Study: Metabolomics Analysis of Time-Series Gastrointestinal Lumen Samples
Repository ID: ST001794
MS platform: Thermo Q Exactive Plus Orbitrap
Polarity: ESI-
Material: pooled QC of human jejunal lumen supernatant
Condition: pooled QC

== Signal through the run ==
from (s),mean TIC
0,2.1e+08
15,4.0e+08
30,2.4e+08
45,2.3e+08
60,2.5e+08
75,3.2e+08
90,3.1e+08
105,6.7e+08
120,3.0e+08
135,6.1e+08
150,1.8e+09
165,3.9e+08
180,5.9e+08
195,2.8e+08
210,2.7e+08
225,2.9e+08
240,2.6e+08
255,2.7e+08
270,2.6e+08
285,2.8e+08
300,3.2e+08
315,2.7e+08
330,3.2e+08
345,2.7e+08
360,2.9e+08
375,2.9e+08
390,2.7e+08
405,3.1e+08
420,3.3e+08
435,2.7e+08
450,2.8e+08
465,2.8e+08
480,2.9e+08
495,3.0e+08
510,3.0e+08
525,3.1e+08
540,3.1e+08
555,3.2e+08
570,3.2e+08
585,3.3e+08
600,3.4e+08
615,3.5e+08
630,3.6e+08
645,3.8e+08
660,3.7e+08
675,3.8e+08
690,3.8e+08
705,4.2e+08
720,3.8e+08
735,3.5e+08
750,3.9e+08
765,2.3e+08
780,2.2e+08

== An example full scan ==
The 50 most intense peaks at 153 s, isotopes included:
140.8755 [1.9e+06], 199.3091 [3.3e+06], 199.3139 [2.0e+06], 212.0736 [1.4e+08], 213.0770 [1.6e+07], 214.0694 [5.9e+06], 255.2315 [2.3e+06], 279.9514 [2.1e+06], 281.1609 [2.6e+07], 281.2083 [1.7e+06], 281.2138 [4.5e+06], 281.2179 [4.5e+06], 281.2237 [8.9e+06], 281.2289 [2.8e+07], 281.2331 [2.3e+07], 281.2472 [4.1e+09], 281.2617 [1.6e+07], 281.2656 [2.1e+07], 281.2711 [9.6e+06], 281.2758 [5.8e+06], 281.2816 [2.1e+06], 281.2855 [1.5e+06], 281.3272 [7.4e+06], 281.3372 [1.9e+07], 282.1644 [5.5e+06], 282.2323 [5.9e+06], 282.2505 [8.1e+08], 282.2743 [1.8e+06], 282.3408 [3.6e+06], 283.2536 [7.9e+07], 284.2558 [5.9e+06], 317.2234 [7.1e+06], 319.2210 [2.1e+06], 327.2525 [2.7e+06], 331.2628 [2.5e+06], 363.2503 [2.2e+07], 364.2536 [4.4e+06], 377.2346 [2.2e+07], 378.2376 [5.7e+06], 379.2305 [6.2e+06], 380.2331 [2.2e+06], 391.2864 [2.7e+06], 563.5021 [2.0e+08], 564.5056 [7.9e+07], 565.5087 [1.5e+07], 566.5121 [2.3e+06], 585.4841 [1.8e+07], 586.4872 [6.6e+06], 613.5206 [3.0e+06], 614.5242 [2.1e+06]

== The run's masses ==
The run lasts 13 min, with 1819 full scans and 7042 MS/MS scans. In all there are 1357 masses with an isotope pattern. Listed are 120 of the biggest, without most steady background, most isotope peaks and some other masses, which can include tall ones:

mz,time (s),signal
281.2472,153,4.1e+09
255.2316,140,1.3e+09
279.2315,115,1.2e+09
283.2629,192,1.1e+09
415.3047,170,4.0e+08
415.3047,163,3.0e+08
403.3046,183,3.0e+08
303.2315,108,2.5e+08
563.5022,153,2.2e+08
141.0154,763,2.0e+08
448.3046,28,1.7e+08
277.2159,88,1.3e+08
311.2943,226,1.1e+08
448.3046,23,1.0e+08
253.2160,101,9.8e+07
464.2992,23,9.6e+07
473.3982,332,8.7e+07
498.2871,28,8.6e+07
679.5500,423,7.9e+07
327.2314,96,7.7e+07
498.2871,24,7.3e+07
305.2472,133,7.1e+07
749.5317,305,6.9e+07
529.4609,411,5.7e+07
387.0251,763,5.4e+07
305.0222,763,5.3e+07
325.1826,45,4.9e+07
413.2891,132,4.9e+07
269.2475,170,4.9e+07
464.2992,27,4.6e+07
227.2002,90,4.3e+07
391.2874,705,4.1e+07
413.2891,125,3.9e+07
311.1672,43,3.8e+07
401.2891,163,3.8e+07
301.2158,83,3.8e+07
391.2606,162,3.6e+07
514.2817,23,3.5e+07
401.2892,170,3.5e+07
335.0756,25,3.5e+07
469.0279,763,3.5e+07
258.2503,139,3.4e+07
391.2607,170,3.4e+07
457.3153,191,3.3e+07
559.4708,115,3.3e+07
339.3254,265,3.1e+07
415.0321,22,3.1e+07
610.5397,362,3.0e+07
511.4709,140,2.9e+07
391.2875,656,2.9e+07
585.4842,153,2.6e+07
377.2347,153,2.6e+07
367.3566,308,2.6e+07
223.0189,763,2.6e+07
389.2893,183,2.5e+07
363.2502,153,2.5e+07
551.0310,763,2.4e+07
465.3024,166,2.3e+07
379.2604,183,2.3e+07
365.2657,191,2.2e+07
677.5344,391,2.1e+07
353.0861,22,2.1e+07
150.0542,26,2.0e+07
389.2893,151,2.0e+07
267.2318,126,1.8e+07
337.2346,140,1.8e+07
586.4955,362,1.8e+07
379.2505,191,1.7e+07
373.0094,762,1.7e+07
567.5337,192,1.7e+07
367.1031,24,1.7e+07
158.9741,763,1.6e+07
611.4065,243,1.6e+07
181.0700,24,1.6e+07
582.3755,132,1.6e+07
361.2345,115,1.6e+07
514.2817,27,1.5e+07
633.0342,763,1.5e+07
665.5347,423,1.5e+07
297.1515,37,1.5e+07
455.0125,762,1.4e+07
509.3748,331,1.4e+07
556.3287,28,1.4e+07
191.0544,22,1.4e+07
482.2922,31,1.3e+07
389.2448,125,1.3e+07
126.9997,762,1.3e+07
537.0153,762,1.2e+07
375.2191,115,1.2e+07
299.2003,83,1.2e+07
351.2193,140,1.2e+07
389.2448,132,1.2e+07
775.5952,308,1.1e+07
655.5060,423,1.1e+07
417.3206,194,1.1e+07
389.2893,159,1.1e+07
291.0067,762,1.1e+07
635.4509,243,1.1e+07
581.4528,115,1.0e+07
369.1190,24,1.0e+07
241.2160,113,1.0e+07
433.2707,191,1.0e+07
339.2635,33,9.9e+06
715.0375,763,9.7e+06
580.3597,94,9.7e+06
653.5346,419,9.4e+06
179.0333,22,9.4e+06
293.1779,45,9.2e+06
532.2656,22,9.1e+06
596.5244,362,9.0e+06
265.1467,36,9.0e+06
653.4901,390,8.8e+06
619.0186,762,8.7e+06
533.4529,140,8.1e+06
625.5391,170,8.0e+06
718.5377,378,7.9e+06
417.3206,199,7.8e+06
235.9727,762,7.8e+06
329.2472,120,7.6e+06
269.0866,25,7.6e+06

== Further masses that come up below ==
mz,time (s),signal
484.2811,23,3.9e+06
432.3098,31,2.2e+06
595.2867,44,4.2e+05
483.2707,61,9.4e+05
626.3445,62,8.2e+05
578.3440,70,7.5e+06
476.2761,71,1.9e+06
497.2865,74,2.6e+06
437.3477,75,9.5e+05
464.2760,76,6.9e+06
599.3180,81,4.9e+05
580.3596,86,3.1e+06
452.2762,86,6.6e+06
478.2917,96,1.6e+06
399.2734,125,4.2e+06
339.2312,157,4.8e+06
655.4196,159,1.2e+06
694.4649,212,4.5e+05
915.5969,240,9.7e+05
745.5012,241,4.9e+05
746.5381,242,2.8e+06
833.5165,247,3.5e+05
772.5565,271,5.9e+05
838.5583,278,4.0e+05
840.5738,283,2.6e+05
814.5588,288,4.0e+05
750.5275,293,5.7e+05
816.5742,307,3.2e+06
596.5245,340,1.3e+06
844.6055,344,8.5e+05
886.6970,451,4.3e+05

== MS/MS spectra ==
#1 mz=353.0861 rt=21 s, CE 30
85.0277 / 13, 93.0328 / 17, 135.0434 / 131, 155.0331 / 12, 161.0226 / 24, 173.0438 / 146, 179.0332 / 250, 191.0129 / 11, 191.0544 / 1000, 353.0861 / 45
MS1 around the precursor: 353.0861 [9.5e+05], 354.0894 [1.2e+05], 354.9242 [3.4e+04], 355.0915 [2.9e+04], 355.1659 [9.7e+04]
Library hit: Chlorogenic Acid; C16H18O9; [M-H]-; O=C(C=Cc1ccc(O)c(O)c1)OC1CC(O)(C(=O)O)CC(O)C1O.
Assigned peaks:
- 135.0434: C8H7O2- (*C=Cc1ccc(O)c(O)c1)
- 155.0331: C7H7O4-
- 161.0226: C9H5O3- (*C(=O)C=Cc1ccc(O)c(O)c1)
- 173.0438: C7H9O5- (*C1CC(O)(C(=O)O)CC(O)C1O)
- 179.0332: C9H7O4- caffeate
- 191.0544: C7H11O6- quinate
- 353.0861: C16H17O9- (precursor)

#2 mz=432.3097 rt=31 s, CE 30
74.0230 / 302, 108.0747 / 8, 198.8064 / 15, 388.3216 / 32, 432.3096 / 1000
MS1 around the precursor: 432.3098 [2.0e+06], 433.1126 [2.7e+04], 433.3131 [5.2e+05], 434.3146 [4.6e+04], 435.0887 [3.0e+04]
[M-H]- of C26H43NO4, probably Glycolithocholic acid, CC(CCC(=O)NCC(=O)O)C1CCC2C3CCC4CC(O)CCC4(C)C3CCC12C.

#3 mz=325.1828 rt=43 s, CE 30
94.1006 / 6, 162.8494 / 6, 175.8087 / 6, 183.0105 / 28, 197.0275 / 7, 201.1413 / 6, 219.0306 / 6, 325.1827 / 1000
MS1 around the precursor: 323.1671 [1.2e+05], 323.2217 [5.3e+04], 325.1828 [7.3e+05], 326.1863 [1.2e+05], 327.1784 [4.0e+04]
Tentatively Dodecylbenzenesulfonic acid, CCCCCCCCCCCCc1ccc(S(=O)(=O)O)cc1 or a related isomer (C18H30O3S, [M-H]-). Class: Benzene and substituted derivatives.
Assigned peaks:
- 183.0105: C8H7O3S-
- 197.0275: C9H9O3S-
- 325.1827: C18H29O3S- (precursor)

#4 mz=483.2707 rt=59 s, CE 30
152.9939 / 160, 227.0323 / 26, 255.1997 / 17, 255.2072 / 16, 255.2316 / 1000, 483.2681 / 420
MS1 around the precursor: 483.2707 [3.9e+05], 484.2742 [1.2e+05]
[M-H]- of LPG 16:0, C22H45O9P (rule-based lipid annotation). The spectrum gives chain length, not branching or attachment site.
Assigned peaks:
- 152.9939: C3H6O5P-
- 255.2316: C16H31O2-
- 483.2681: C22H44O9P- (precursor)

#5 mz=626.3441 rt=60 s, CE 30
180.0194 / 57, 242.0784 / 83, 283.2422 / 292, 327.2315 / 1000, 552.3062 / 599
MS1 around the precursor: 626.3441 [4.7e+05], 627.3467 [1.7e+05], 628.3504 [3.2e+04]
Probably LPC 22:6, C30H50NO7P, as [M+CH3COO]-. This scan alone may not settle the call.
Assigned peaks:
- 242.0784: C7H17NO6P-
- 283.2422: C21H31-
- 327.2315: C22H31O2-
- 552.3062: C29H47NO7P- (loss of C3H6O2)

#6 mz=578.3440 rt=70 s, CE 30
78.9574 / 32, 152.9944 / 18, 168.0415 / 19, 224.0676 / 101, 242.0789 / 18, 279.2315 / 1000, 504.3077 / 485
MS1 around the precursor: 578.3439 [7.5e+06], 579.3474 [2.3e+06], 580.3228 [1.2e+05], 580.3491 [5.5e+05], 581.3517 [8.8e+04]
Probably LPC 18:2, C26H50NO7P, as [M+CH3COO]-.
Assigned peaks:
- 224.0676: C7H15NO5P-
- 279.2315: C18H31O2-
- 504.3077: C25H47NO7P- (loss of C3H6O2)

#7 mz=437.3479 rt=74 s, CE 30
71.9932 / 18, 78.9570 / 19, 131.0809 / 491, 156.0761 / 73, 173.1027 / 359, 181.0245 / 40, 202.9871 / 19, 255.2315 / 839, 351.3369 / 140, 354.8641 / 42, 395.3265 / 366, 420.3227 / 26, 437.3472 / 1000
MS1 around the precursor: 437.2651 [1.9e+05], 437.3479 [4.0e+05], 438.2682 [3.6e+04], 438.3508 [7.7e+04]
Probably FA 18:1 amide of arginine, C24H46N4O3, as [M-H]-.
Assigned peaks:
- 131.0809: C5H11N2O2-
- 156.0761: C6H10N3O2-
- 173.1027: C6H13N4O2-
- 255.2315: C16H31O2-
- 351.3369: C22H43N2O- (loss of C2H2N2O2)
- 395.3265: C23H43N2O3- (loss of CH2N2)
- 437.3472: C24H45N4O3- (precursor)

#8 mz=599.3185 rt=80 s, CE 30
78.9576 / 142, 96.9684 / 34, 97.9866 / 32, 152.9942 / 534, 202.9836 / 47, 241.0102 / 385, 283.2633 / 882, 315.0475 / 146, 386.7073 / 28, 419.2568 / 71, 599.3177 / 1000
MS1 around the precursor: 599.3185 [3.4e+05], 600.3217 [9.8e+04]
LPI 18:0, C27H53O12P, [M-H]-; lysophosphatidylinositol by its class-specific fragments.
Assigned peaks:
- 78.9576: O3P-
- 152.9942: C3H6O5P-
- 241.0102: C6H10O8P-
- 283.2633: C18H35O2-
- 315.0475: C9H16O10P-
- 599.3177: C27H52O12P- (precursor)

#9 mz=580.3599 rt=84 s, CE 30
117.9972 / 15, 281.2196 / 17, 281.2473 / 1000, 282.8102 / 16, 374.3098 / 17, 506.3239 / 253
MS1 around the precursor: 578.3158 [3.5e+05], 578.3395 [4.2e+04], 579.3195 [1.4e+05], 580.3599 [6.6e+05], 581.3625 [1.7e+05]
Tentatively the lipid LPC 18:1 (C26H52NO7P, [M+CH3COO]-).
Assigned peaks:
- 281.2473: C18H33O2-
- 506.3239: C25H49NO7P- (loss of C3H6O2)

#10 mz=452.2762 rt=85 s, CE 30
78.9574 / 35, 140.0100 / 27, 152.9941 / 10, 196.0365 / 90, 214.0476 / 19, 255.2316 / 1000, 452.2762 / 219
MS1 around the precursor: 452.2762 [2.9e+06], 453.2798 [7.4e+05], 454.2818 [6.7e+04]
lysophosphatidylethanolamine; LPE 16:0; C21H44NO7P; [M-H]-.
Assigned peaks:
- 196.0365: C5H11NO5P-
- 255.2316: C16H31O2-
- 452.2762: C21H43NO7P- (precursor)

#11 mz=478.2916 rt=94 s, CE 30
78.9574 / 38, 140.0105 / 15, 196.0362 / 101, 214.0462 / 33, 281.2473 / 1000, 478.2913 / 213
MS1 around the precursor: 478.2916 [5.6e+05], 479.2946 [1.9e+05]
Level 3: LPE 18:1 | C23H46NO7P | [M-H]-.
Assigned peaks:
- 196.0362: C5H11NO5P-
- 281.2473: C18H33O2-
- 478.2913: C23H45NO7P- (precursor)

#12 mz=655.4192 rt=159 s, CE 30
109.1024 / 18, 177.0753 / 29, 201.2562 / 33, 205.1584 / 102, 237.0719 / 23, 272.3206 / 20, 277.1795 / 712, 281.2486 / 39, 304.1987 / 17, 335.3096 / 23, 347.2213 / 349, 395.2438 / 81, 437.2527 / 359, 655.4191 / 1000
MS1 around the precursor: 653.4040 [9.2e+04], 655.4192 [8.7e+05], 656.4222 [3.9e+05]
Tentatively CC(C)(C)c1cc(CCC(=O)OCC(CO)(CO)COC(=O)CCc2cc(C(C)(C)C)c(O)c(C(C)(C)C)c2)cc(C(C)(C)C)c1O (C39H60O8, [M-H]-). Class: Benzene and substituted derivatives.
Assigned peaks:
- 177.0753: C7H13O5-
- 205.1584: C14H21O-
- 277.1795: C17H25O3-
- 347.2213: C21H31O4-
- 437.2527: C24H37O7-
- 655.4191: C39H59O8- (precursor)
Structure candidates for C39H60O8 [M-H]-, most likely first:
- CC(C)(C)c1cc(CCC(=O)OCC(CO)(CO)COC(=O)CCc2cc(C(C)(C)C)c(O)c(C(C)(C)C)c2)cc(C(C)(C)C)c1O 0.64
- something else 0.36

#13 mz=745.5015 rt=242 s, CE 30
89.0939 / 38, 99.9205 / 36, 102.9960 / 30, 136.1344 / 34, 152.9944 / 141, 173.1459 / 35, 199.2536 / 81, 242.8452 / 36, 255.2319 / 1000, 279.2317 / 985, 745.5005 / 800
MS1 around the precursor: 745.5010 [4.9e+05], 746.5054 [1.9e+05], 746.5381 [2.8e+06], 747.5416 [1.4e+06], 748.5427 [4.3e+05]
phosphatidylglycerol (or its isomer BMP); PG 16:0_18:2; C40H75O10P; [M-H]-. Chain lengths come from the fragments; sn-positions and double-bond positions are open.
Assigned peaks:
- 152.9944: C3H6O5P-
- 255.2319: C16H31O2-
- 279.2317: C18H31O2-
- 745.5005: C40H74O10P- (precursor)

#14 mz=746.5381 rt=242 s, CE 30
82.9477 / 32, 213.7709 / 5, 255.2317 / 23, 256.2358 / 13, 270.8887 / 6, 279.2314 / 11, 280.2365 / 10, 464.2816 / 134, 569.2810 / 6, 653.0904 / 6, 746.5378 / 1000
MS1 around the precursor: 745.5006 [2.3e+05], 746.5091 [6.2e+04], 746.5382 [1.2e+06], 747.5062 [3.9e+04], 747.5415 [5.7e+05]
[M-H]- of C44H77NO6S; probably CCCCCCCCC=CCCCCCCCC(=O)OC1CCC2(C)C(CCC3C2CCC2(C)C(C(C)CCC(=O)NCCS(=O)(=O)O)CCC32)C1 or a near isomer. Class: Steroids and steroid derivatives.
Assigned peaks:
- 255.2317: C16H31O2-
- 279.2314: C18H31O2-
- 464.2816: C26H42NO4S-
- 746.5378: C44H76NO6S- (precursor)

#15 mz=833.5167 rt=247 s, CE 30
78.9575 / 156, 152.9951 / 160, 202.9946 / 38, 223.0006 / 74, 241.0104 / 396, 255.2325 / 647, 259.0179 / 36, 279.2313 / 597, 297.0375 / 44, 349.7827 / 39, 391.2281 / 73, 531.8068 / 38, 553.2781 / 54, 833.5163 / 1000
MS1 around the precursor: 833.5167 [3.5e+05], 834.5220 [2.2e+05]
Fragments are those of a phosphatidylinositol. Mass fits PI 16:0_18:2, C43H79O13P, as [M-H]-.
Assigned peaks:
- 152.9951: C3H6O5P-
- 202.9946: C3H8O8P-
- 223.0006: C6H8O7P-
- 241.0104: C6H10O8P-
- 255.2325: C16H31O2-
- 279.2313: C18H31O2-
- 833.5163: C43H78O13P- (precursor)

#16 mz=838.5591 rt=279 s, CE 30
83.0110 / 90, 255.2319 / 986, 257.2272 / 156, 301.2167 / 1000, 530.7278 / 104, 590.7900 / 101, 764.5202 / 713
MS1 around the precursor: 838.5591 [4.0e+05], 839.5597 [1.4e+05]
phosphatidylcholine; PC 16:0_20:5; C44H78NO8P; [M+CH3COO]-.
Assigned peaks:
- 255.2319: C16H31O2-
- 301.2167: C20H29O2-
- 764.5202: C43H75NO8P- (loss of C3H6O2)

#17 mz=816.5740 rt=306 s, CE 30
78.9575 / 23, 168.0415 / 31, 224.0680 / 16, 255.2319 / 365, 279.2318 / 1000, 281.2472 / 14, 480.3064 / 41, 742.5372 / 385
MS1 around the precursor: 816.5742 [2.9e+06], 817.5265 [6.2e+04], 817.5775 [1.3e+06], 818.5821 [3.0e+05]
The fragments point to phosphatidylcholine: PC 16:0_18:2, C42H80NO8P, [M+CH3COO]-.
Assigned peaks:
- 255.2319: C16H31O2-
- 279.2318: C18H31O2-
- 480.3064: C23H47NO7P-
- 742.5372: C41H77NO8P- (loss of C3H6O2)

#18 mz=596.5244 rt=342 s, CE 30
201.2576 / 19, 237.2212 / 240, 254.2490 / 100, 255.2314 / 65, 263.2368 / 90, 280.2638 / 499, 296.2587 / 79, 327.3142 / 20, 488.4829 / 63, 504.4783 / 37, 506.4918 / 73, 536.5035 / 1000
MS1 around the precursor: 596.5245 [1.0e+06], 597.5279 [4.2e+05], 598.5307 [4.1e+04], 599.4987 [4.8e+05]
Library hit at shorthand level: Cer 34:1;O2 | C34H67NO3 | [M+CH3COO]-. Belongs to ceramide.
Assigned peaks:
- 237.2212: C16H29O-
- 255.2314: C16H31O2-
- 263.2368: C18H31O-
- 280.2638: C18H34NO-
- 296.2587: C18H34NO2-
- 506.4918: C33H64NO2- (loss of C3H6O3)
- 536.5035: C34H66NO3- (loss of C2H4O2)

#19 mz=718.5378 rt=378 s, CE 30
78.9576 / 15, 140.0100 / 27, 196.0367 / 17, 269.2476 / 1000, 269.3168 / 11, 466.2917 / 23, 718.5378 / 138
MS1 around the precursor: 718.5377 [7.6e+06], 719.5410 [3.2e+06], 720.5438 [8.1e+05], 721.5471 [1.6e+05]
Lipid: PE 17:0_17:0 (C39H78NO8P, [M-H]-).
Assigned peaks:
- 269.2476: C17H33O2-
- 718.5378: C39H77NO8P- (precursor)

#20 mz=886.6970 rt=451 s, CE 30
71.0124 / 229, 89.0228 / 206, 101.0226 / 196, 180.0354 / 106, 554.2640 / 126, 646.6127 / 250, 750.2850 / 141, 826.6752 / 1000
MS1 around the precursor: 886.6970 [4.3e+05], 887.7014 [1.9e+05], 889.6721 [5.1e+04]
[M+CH3COO]- of HexCer 42:1;O3, C48H93NO9.
Assigned peaks:
- 71.0124: C3H3O2-
- 646.6127: C42H80NO3-
- 826.6752: C48H92NO9- (loss of C2H4O2)

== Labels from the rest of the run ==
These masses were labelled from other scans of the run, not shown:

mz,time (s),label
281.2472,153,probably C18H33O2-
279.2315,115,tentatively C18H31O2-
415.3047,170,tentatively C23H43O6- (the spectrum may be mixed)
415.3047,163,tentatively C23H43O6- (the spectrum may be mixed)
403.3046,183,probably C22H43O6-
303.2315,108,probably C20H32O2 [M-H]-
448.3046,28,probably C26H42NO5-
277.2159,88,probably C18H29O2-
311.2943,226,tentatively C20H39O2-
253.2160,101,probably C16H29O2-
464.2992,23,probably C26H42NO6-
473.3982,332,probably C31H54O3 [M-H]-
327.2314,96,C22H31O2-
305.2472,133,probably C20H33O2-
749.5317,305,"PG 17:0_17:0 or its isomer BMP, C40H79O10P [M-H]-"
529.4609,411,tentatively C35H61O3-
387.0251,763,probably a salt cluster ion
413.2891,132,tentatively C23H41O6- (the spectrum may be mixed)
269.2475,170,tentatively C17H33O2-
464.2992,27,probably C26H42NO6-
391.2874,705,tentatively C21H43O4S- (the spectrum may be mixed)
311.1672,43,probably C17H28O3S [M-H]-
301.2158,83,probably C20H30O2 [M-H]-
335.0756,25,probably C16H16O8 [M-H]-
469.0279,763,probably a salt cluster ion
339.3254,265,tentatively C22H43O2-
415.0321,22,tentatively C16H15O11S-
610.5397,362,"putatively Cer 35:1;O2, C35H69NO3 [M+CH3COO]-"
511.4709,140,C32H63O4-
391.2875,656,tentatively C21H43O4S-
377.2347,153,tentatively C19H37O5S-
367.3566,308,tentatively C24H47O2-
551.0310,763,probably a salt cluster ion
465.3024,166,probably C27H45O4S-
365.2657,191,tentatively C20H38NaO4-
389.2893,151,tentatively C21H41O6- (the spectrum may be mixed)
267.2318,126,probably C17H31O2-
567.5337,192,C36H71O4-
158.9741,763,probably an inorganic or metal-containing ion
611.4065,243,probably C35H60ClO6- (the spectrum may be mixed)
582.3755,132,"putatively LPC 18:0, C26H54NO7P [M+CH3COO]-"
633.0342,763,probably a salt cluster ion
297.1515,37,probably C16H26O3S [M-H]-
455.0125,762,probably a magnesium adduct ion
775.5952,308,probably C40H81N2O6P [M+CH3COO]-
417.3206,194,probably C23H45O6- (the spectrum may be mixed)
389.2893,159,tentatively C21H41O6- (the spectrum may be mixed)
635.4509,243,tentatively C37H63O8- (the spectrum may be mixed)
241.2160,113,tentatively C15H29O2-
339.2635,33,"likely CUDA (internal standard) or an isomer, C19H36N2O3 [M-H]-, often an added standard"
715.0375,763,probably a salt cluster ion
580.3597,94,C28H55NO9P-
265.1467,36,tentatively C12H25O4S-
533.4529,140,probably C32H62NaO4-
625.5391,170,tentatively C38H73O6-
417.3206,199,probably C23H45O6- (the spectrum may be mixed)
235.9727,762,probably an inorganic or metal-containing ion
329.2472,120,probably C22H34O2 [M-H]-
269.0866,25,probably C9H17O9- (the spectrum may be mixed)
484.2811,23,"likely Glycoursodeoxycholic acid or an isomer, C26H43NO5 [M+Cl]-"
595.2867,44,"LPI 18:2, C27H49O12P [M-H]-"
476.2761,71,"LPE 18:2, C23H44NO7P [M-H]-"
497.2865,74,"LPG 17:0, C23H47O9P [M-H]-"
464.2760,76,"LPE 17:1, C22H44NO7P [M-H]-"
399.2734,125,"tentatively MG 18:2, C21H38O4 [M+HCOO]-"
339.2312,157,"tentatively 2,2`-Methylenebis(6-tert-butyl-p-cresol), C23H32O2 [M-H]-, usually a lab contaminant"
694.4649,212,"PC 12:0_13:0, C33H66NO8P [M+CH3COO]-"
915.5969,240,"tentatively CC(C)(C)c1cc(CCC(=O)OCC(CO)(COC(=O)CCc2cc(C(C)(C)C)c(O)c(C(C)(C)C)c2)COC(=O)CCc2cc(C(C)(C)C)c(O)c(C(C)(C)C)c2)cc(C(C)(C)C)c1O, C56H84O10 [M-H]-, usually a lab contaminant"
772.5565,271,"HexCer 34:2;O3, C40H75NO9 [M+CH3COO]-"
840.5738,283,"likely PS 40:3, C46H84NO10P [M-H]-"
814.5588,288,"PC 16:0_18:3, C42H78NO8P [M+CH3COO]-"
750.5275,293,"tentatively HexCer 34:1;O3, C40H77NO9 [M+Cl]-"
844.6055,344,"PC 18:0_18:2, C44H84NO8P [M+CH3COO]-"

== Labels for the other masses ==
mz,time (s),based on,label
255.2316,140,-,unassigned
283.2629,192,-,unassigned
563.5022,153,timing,probably [2M-H]- of the molecule that gives 281.2472 (C18H34O2)
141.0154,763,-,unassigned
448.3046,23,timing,probably [M-H]- of the molecule that gives 484.2811 (likely Glycoursodeoxycholic acid or an isomer)
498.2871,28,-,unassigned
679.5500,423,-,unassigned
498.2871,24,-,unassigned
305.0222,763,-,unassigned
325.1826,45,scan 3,"tentatively Dodecylbenzenesulfonic acid or an isomer, C18H30O3S [M-H]-, usually a lab contaminant"
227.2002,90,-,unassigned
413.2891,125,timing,probably [M+CH3COO]- of the molecule that gives 399.2734 (tentatively MG 18:2)
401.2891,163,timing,probably [M+HCOO]- of the molecule that gives 415.3047 (tentatively C21H40O4)
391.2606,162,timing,probably [M+Cl]- of the molecule that gives 415.3047 (tentatively C21H40O4)
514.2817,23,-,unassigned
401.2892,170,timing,probably [M+HCOO]- of the molecule that gives 415.3047 (tentatively C21H40O4)
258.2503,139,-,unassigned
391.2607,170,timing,probably [M+Cl]- of the molecule that gives 415.3047 (tentatively C21H40O4)
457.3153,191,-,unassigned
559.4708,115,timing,probably [2M-H]- of the molecule that gives 279.2315 (tentatively C18H32O2)
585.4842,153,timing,probably [2M+Na-2H]- of the molecule that gives 281.2472 (C18H34O2)
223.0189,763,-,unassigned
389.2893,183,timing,probably [M+HCOO]- of the molecule that gives 403.3046 (C20H40O4)
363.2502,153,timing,probably [M-H+CH3COONa]- of the molecule that gives 281.2472 (C18H34O2)
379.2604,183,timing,probably [M+Cl]- of the molecule that gives 403.3046 (C20H40O4)
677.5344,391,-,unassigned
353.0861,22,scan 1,"putatively Chlorogenic Acid, C16H18O9 [M-H]-"
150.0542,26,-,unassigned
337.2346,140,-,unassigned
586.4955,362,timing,probably [M+Cl]- of the molecule that gives 610.5397 (putatively Cer 35:1;O2)
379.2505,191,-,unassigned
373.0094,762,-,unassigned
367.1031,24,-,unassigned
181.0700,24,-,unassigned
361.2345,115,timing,probably [M-H+CH3COONa]- of the molecule that gives 279.2315 (tentatively C18H32O2)
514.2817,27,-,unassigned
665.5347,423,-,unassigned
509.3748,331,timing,probably [M+Cl]- of the molecule that gives 473.3982 (C31H54O3)
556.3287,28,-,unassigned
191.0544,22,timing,probably an in-source fragment of the molecule that gives 353.0861 (putatively Chlorogenic Acid)
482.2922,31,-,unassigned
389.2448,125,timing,probably [M+Cl]- of the molecule that gives 399.2734 (tentatively MG 18:2)
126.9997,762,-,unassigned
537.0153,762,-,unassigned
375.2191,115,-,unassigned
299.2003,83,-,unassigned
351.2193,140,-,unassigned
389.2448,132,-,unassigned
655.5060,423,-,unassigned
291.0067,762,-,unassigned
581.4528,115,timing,probably [2M+Na-2H]- of the molecule that gives 279.2315 (tentatively C18H32O2)
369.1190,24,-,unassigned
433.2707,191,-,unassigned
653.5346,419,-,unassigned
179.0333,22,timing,probably an in-source fragment of the molecule that gives 353.0861 (putatively Chlorogenic Acid)
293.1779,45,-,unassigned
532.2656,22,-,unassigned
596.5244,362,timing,probably [M+HCOO]- of the molecule that gives 610.5397 (putatively Cer 35:1;O2)
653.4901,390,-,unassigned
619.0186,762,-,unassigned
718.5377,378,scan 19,"PE 17:0_17:0, C39H78NO8P [M-H]-"
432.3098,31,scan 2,"likely Glycolithocholic acid, C26H43NO4 [M-H]-"
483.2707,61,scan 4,"LPG 16:0, C22H45O9P [M-H]-"
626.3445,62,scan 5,"likely LPC 22:6, C30H50NO7P [M+CH3COO]-"
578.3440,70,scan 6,"likely LPC 18:2, C26H50NO7P [M+CH3COO]-"
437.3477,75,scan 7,"likely FA 18:1 amide of arginine, C24H46N4O3 [M-H]-"
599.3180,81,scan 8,"LPI 18:0, C27H53O12P [M-H]-"
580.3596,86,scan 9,"tentatively LPC 18:1, C26H52NO7P [M+CH3COO]-"
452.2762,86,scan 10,"LPE 16:0, C21H44NO7P [M-H]-"
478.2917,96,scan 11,"LPE 18:1, C23H46NO7P [M-H]-"
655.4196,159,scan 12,"tentatively CC(C)(C)c1cc(CCC(=O)OCC(CO)(CO)COC(=O)CCc2cc(C(C)(C)C)c(O)c(C(C)(C)C)c2)cc(C(C)(C)C)c1O, C39H60O8 [M-H]-, usually a lab contaminant"
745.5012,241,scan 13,"PG 16:0_18:2 or its isomer BMP, C40H75O10P [M-H]-"
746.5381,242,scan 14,"likely CCCCCCCCC=CCCCCCCCC(=O)OC1CCC2(C)C(CCC3C2CCC2(C)C(C(C)CCC(=O)NCCS(=O)(=O)O)CCC32)C1 or an isomer, C44H77NO6S [M-H]-"
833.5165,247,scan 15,"PI 16:0_18:2, C43H79O13P [M-H]-"
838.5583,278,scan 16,"PC 16:0_20:5, C44H78NO8P [M+CH3COO]-"
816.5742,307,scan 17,"PC 16:0_18:2, C42H80NO8P [M+CH3COO]-"
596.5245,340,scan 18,"putatively Cer 34:1;O2, C34H67NO3 [M+CH3COO]-"
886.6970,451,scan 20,"HexCer 42:1;O3, C48H93NO9 [M+CH3COO]-"

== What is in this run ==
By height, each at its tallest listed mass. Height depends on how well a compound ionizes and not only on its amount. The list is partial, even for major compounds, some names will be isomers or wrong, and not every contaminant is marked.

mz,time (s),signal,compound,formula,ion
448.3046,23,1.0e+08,likely Glycoursodeoxycholic acid or an isomer,C26H43NO5,probably [M-H]-
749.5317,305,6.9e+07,PG 17:0_17:0 or its isomer BMP,C40H79O10P,[M-H]-
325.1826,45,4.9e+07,"tentatively Dodecylbenzenesulfonic acid or an isomer, usually a lab contaminant",C18H30O3S,[M-H]-
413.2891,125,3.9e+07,tentatively MG 18:2,C21H38O4,probably [M+CH3COO]-
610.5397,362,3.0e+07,putatively Cer 35:1;O2,C35H69NO3,[M+CH3COO]-
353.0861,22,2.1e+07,putatively Chlorogenic Acid,C16H18O9,[M-H]-
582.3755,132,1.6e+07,putatively LPC 18:0,C26H54NO7P,[M+CH3COO]-
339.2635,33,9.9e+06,"likely CUDA (internal standard) or an isomer, often an added standard",C19H36N2O3,[M-H]-
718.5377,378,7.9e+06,PE 17:0_17:0,C39H78NO8P,[M-H]-
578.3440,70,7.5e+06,likely LPC 18:2,C26H50NO7P,[M+CH3COO]-
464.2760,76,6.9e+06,LPE 17:1,C22H44NO7P,[M-H]-
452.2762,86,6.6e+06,LPE 16:0,C21H44NO7P,[M-H]-
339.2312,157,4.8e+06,"tentatively 2,2`-Methylenebis(6-tert-butyl-p-cresol), usually a lab contaminant",C23H32O2,[M-H]-
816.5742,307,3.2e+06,PC 16:0_18:2,C42H80NO8P,[M+CH3COO]-
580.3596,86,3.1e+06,tentatively LPC 18:1,C26H52NO7P,[M+CH3COO]-
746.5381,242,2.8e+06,likely CCCCCCCCC=CCCCCCCCC(=O)OC1CCC2(C)C(CCC3C2CCC2(C)C(C(C)CCC(=O)NCCS(=O)(=O)O)CCC32)C1 or an isomer,C44H77NO6S,[M-H]-
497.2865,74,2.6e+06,LPG 17:0,C23H47O9P,[M-H]-
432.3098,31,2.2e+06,likely Glycolithocholic acid,C26H43NO4,[M-H]-
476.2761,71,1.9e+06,LPE 18:2,C23H44NO7P,[M-H]-
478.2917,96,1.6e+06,LPE 18:1,C23H46NO7P,[M-H]-
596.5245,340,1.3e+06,putatively Cer 34:1;O2,C34H67NO3,[M+CH3COO]-
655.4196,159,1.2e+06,"tentatively CC(C)(C)c1cc(CCC(=O)OCC(CO)(CO)COC(=O)CCc2cc(C(C)(C)C)c(O)c(C(C)(C)C)c2)cc(C(C)(C)C)c1O, usually a lab contaminant",C39H60O8,[M-H]-
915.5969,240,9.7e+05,"tentatively CC(C)(C)c1cc(CCC(=O)OCC(CO)(COC(=O)CCc2cc(C(C)(C)C)c(O)c(C(C)(C)C)c2)COC(=O)CCc2cc(C(C)(C)C)c(O)c(C(C)(C)C)c2)cc(C(C)(C)C)c1O, usually a lab contaminant",C56H84O10,[M-H]-
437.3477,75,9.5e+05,likely FA 18:1 amide of arginine,C24H46N4O3,[M-H]-
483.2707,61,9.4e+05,LPG 16:0,C22H45O9P,[M-H]-
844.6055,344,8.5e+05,PC 18:0_18:2,C44H84NO8P,[M+CH3COO]-
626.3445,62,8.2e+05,likely LPC 22:6,C30H50NO7P,[M+CH3COO]-
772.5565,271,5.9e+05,HexCer 34:2;O3,C40H75NO9,[M+CH3COO]-
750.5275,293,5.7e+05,tentatively HexCer 34:1;O3,C40H77NO9,[M+Cl]-
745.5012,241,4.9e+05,PG 16:0_18:2 or its isomer BMP,C40H75O10P,[M-H]-
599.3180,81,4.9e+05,LPI 18:0,C27H53O12P,[M-H]-
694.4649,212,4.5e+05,PC 12:0_13:0,C33H66NO8P,[M+CH3COO]-
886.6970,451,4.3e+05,HexCer 42:1;O3,C48H93NO9,[M+CH3COO]-
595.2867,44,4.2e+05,LPI 18:2,C27H49O12P,[M-H]-
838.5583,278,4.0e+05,PC 16:0_20:5,C44H78NO8P,[M+CH3COO]-
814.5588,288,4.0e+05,PC 16:0_18:3,C42H78NO8P,[M+CH3COO]-
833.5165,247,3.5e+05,PI 16:0_18:2,C43H79O13P,[M-H]-
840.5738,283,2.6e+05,likely PS 40:3,C46H84NO10P,[M-H]-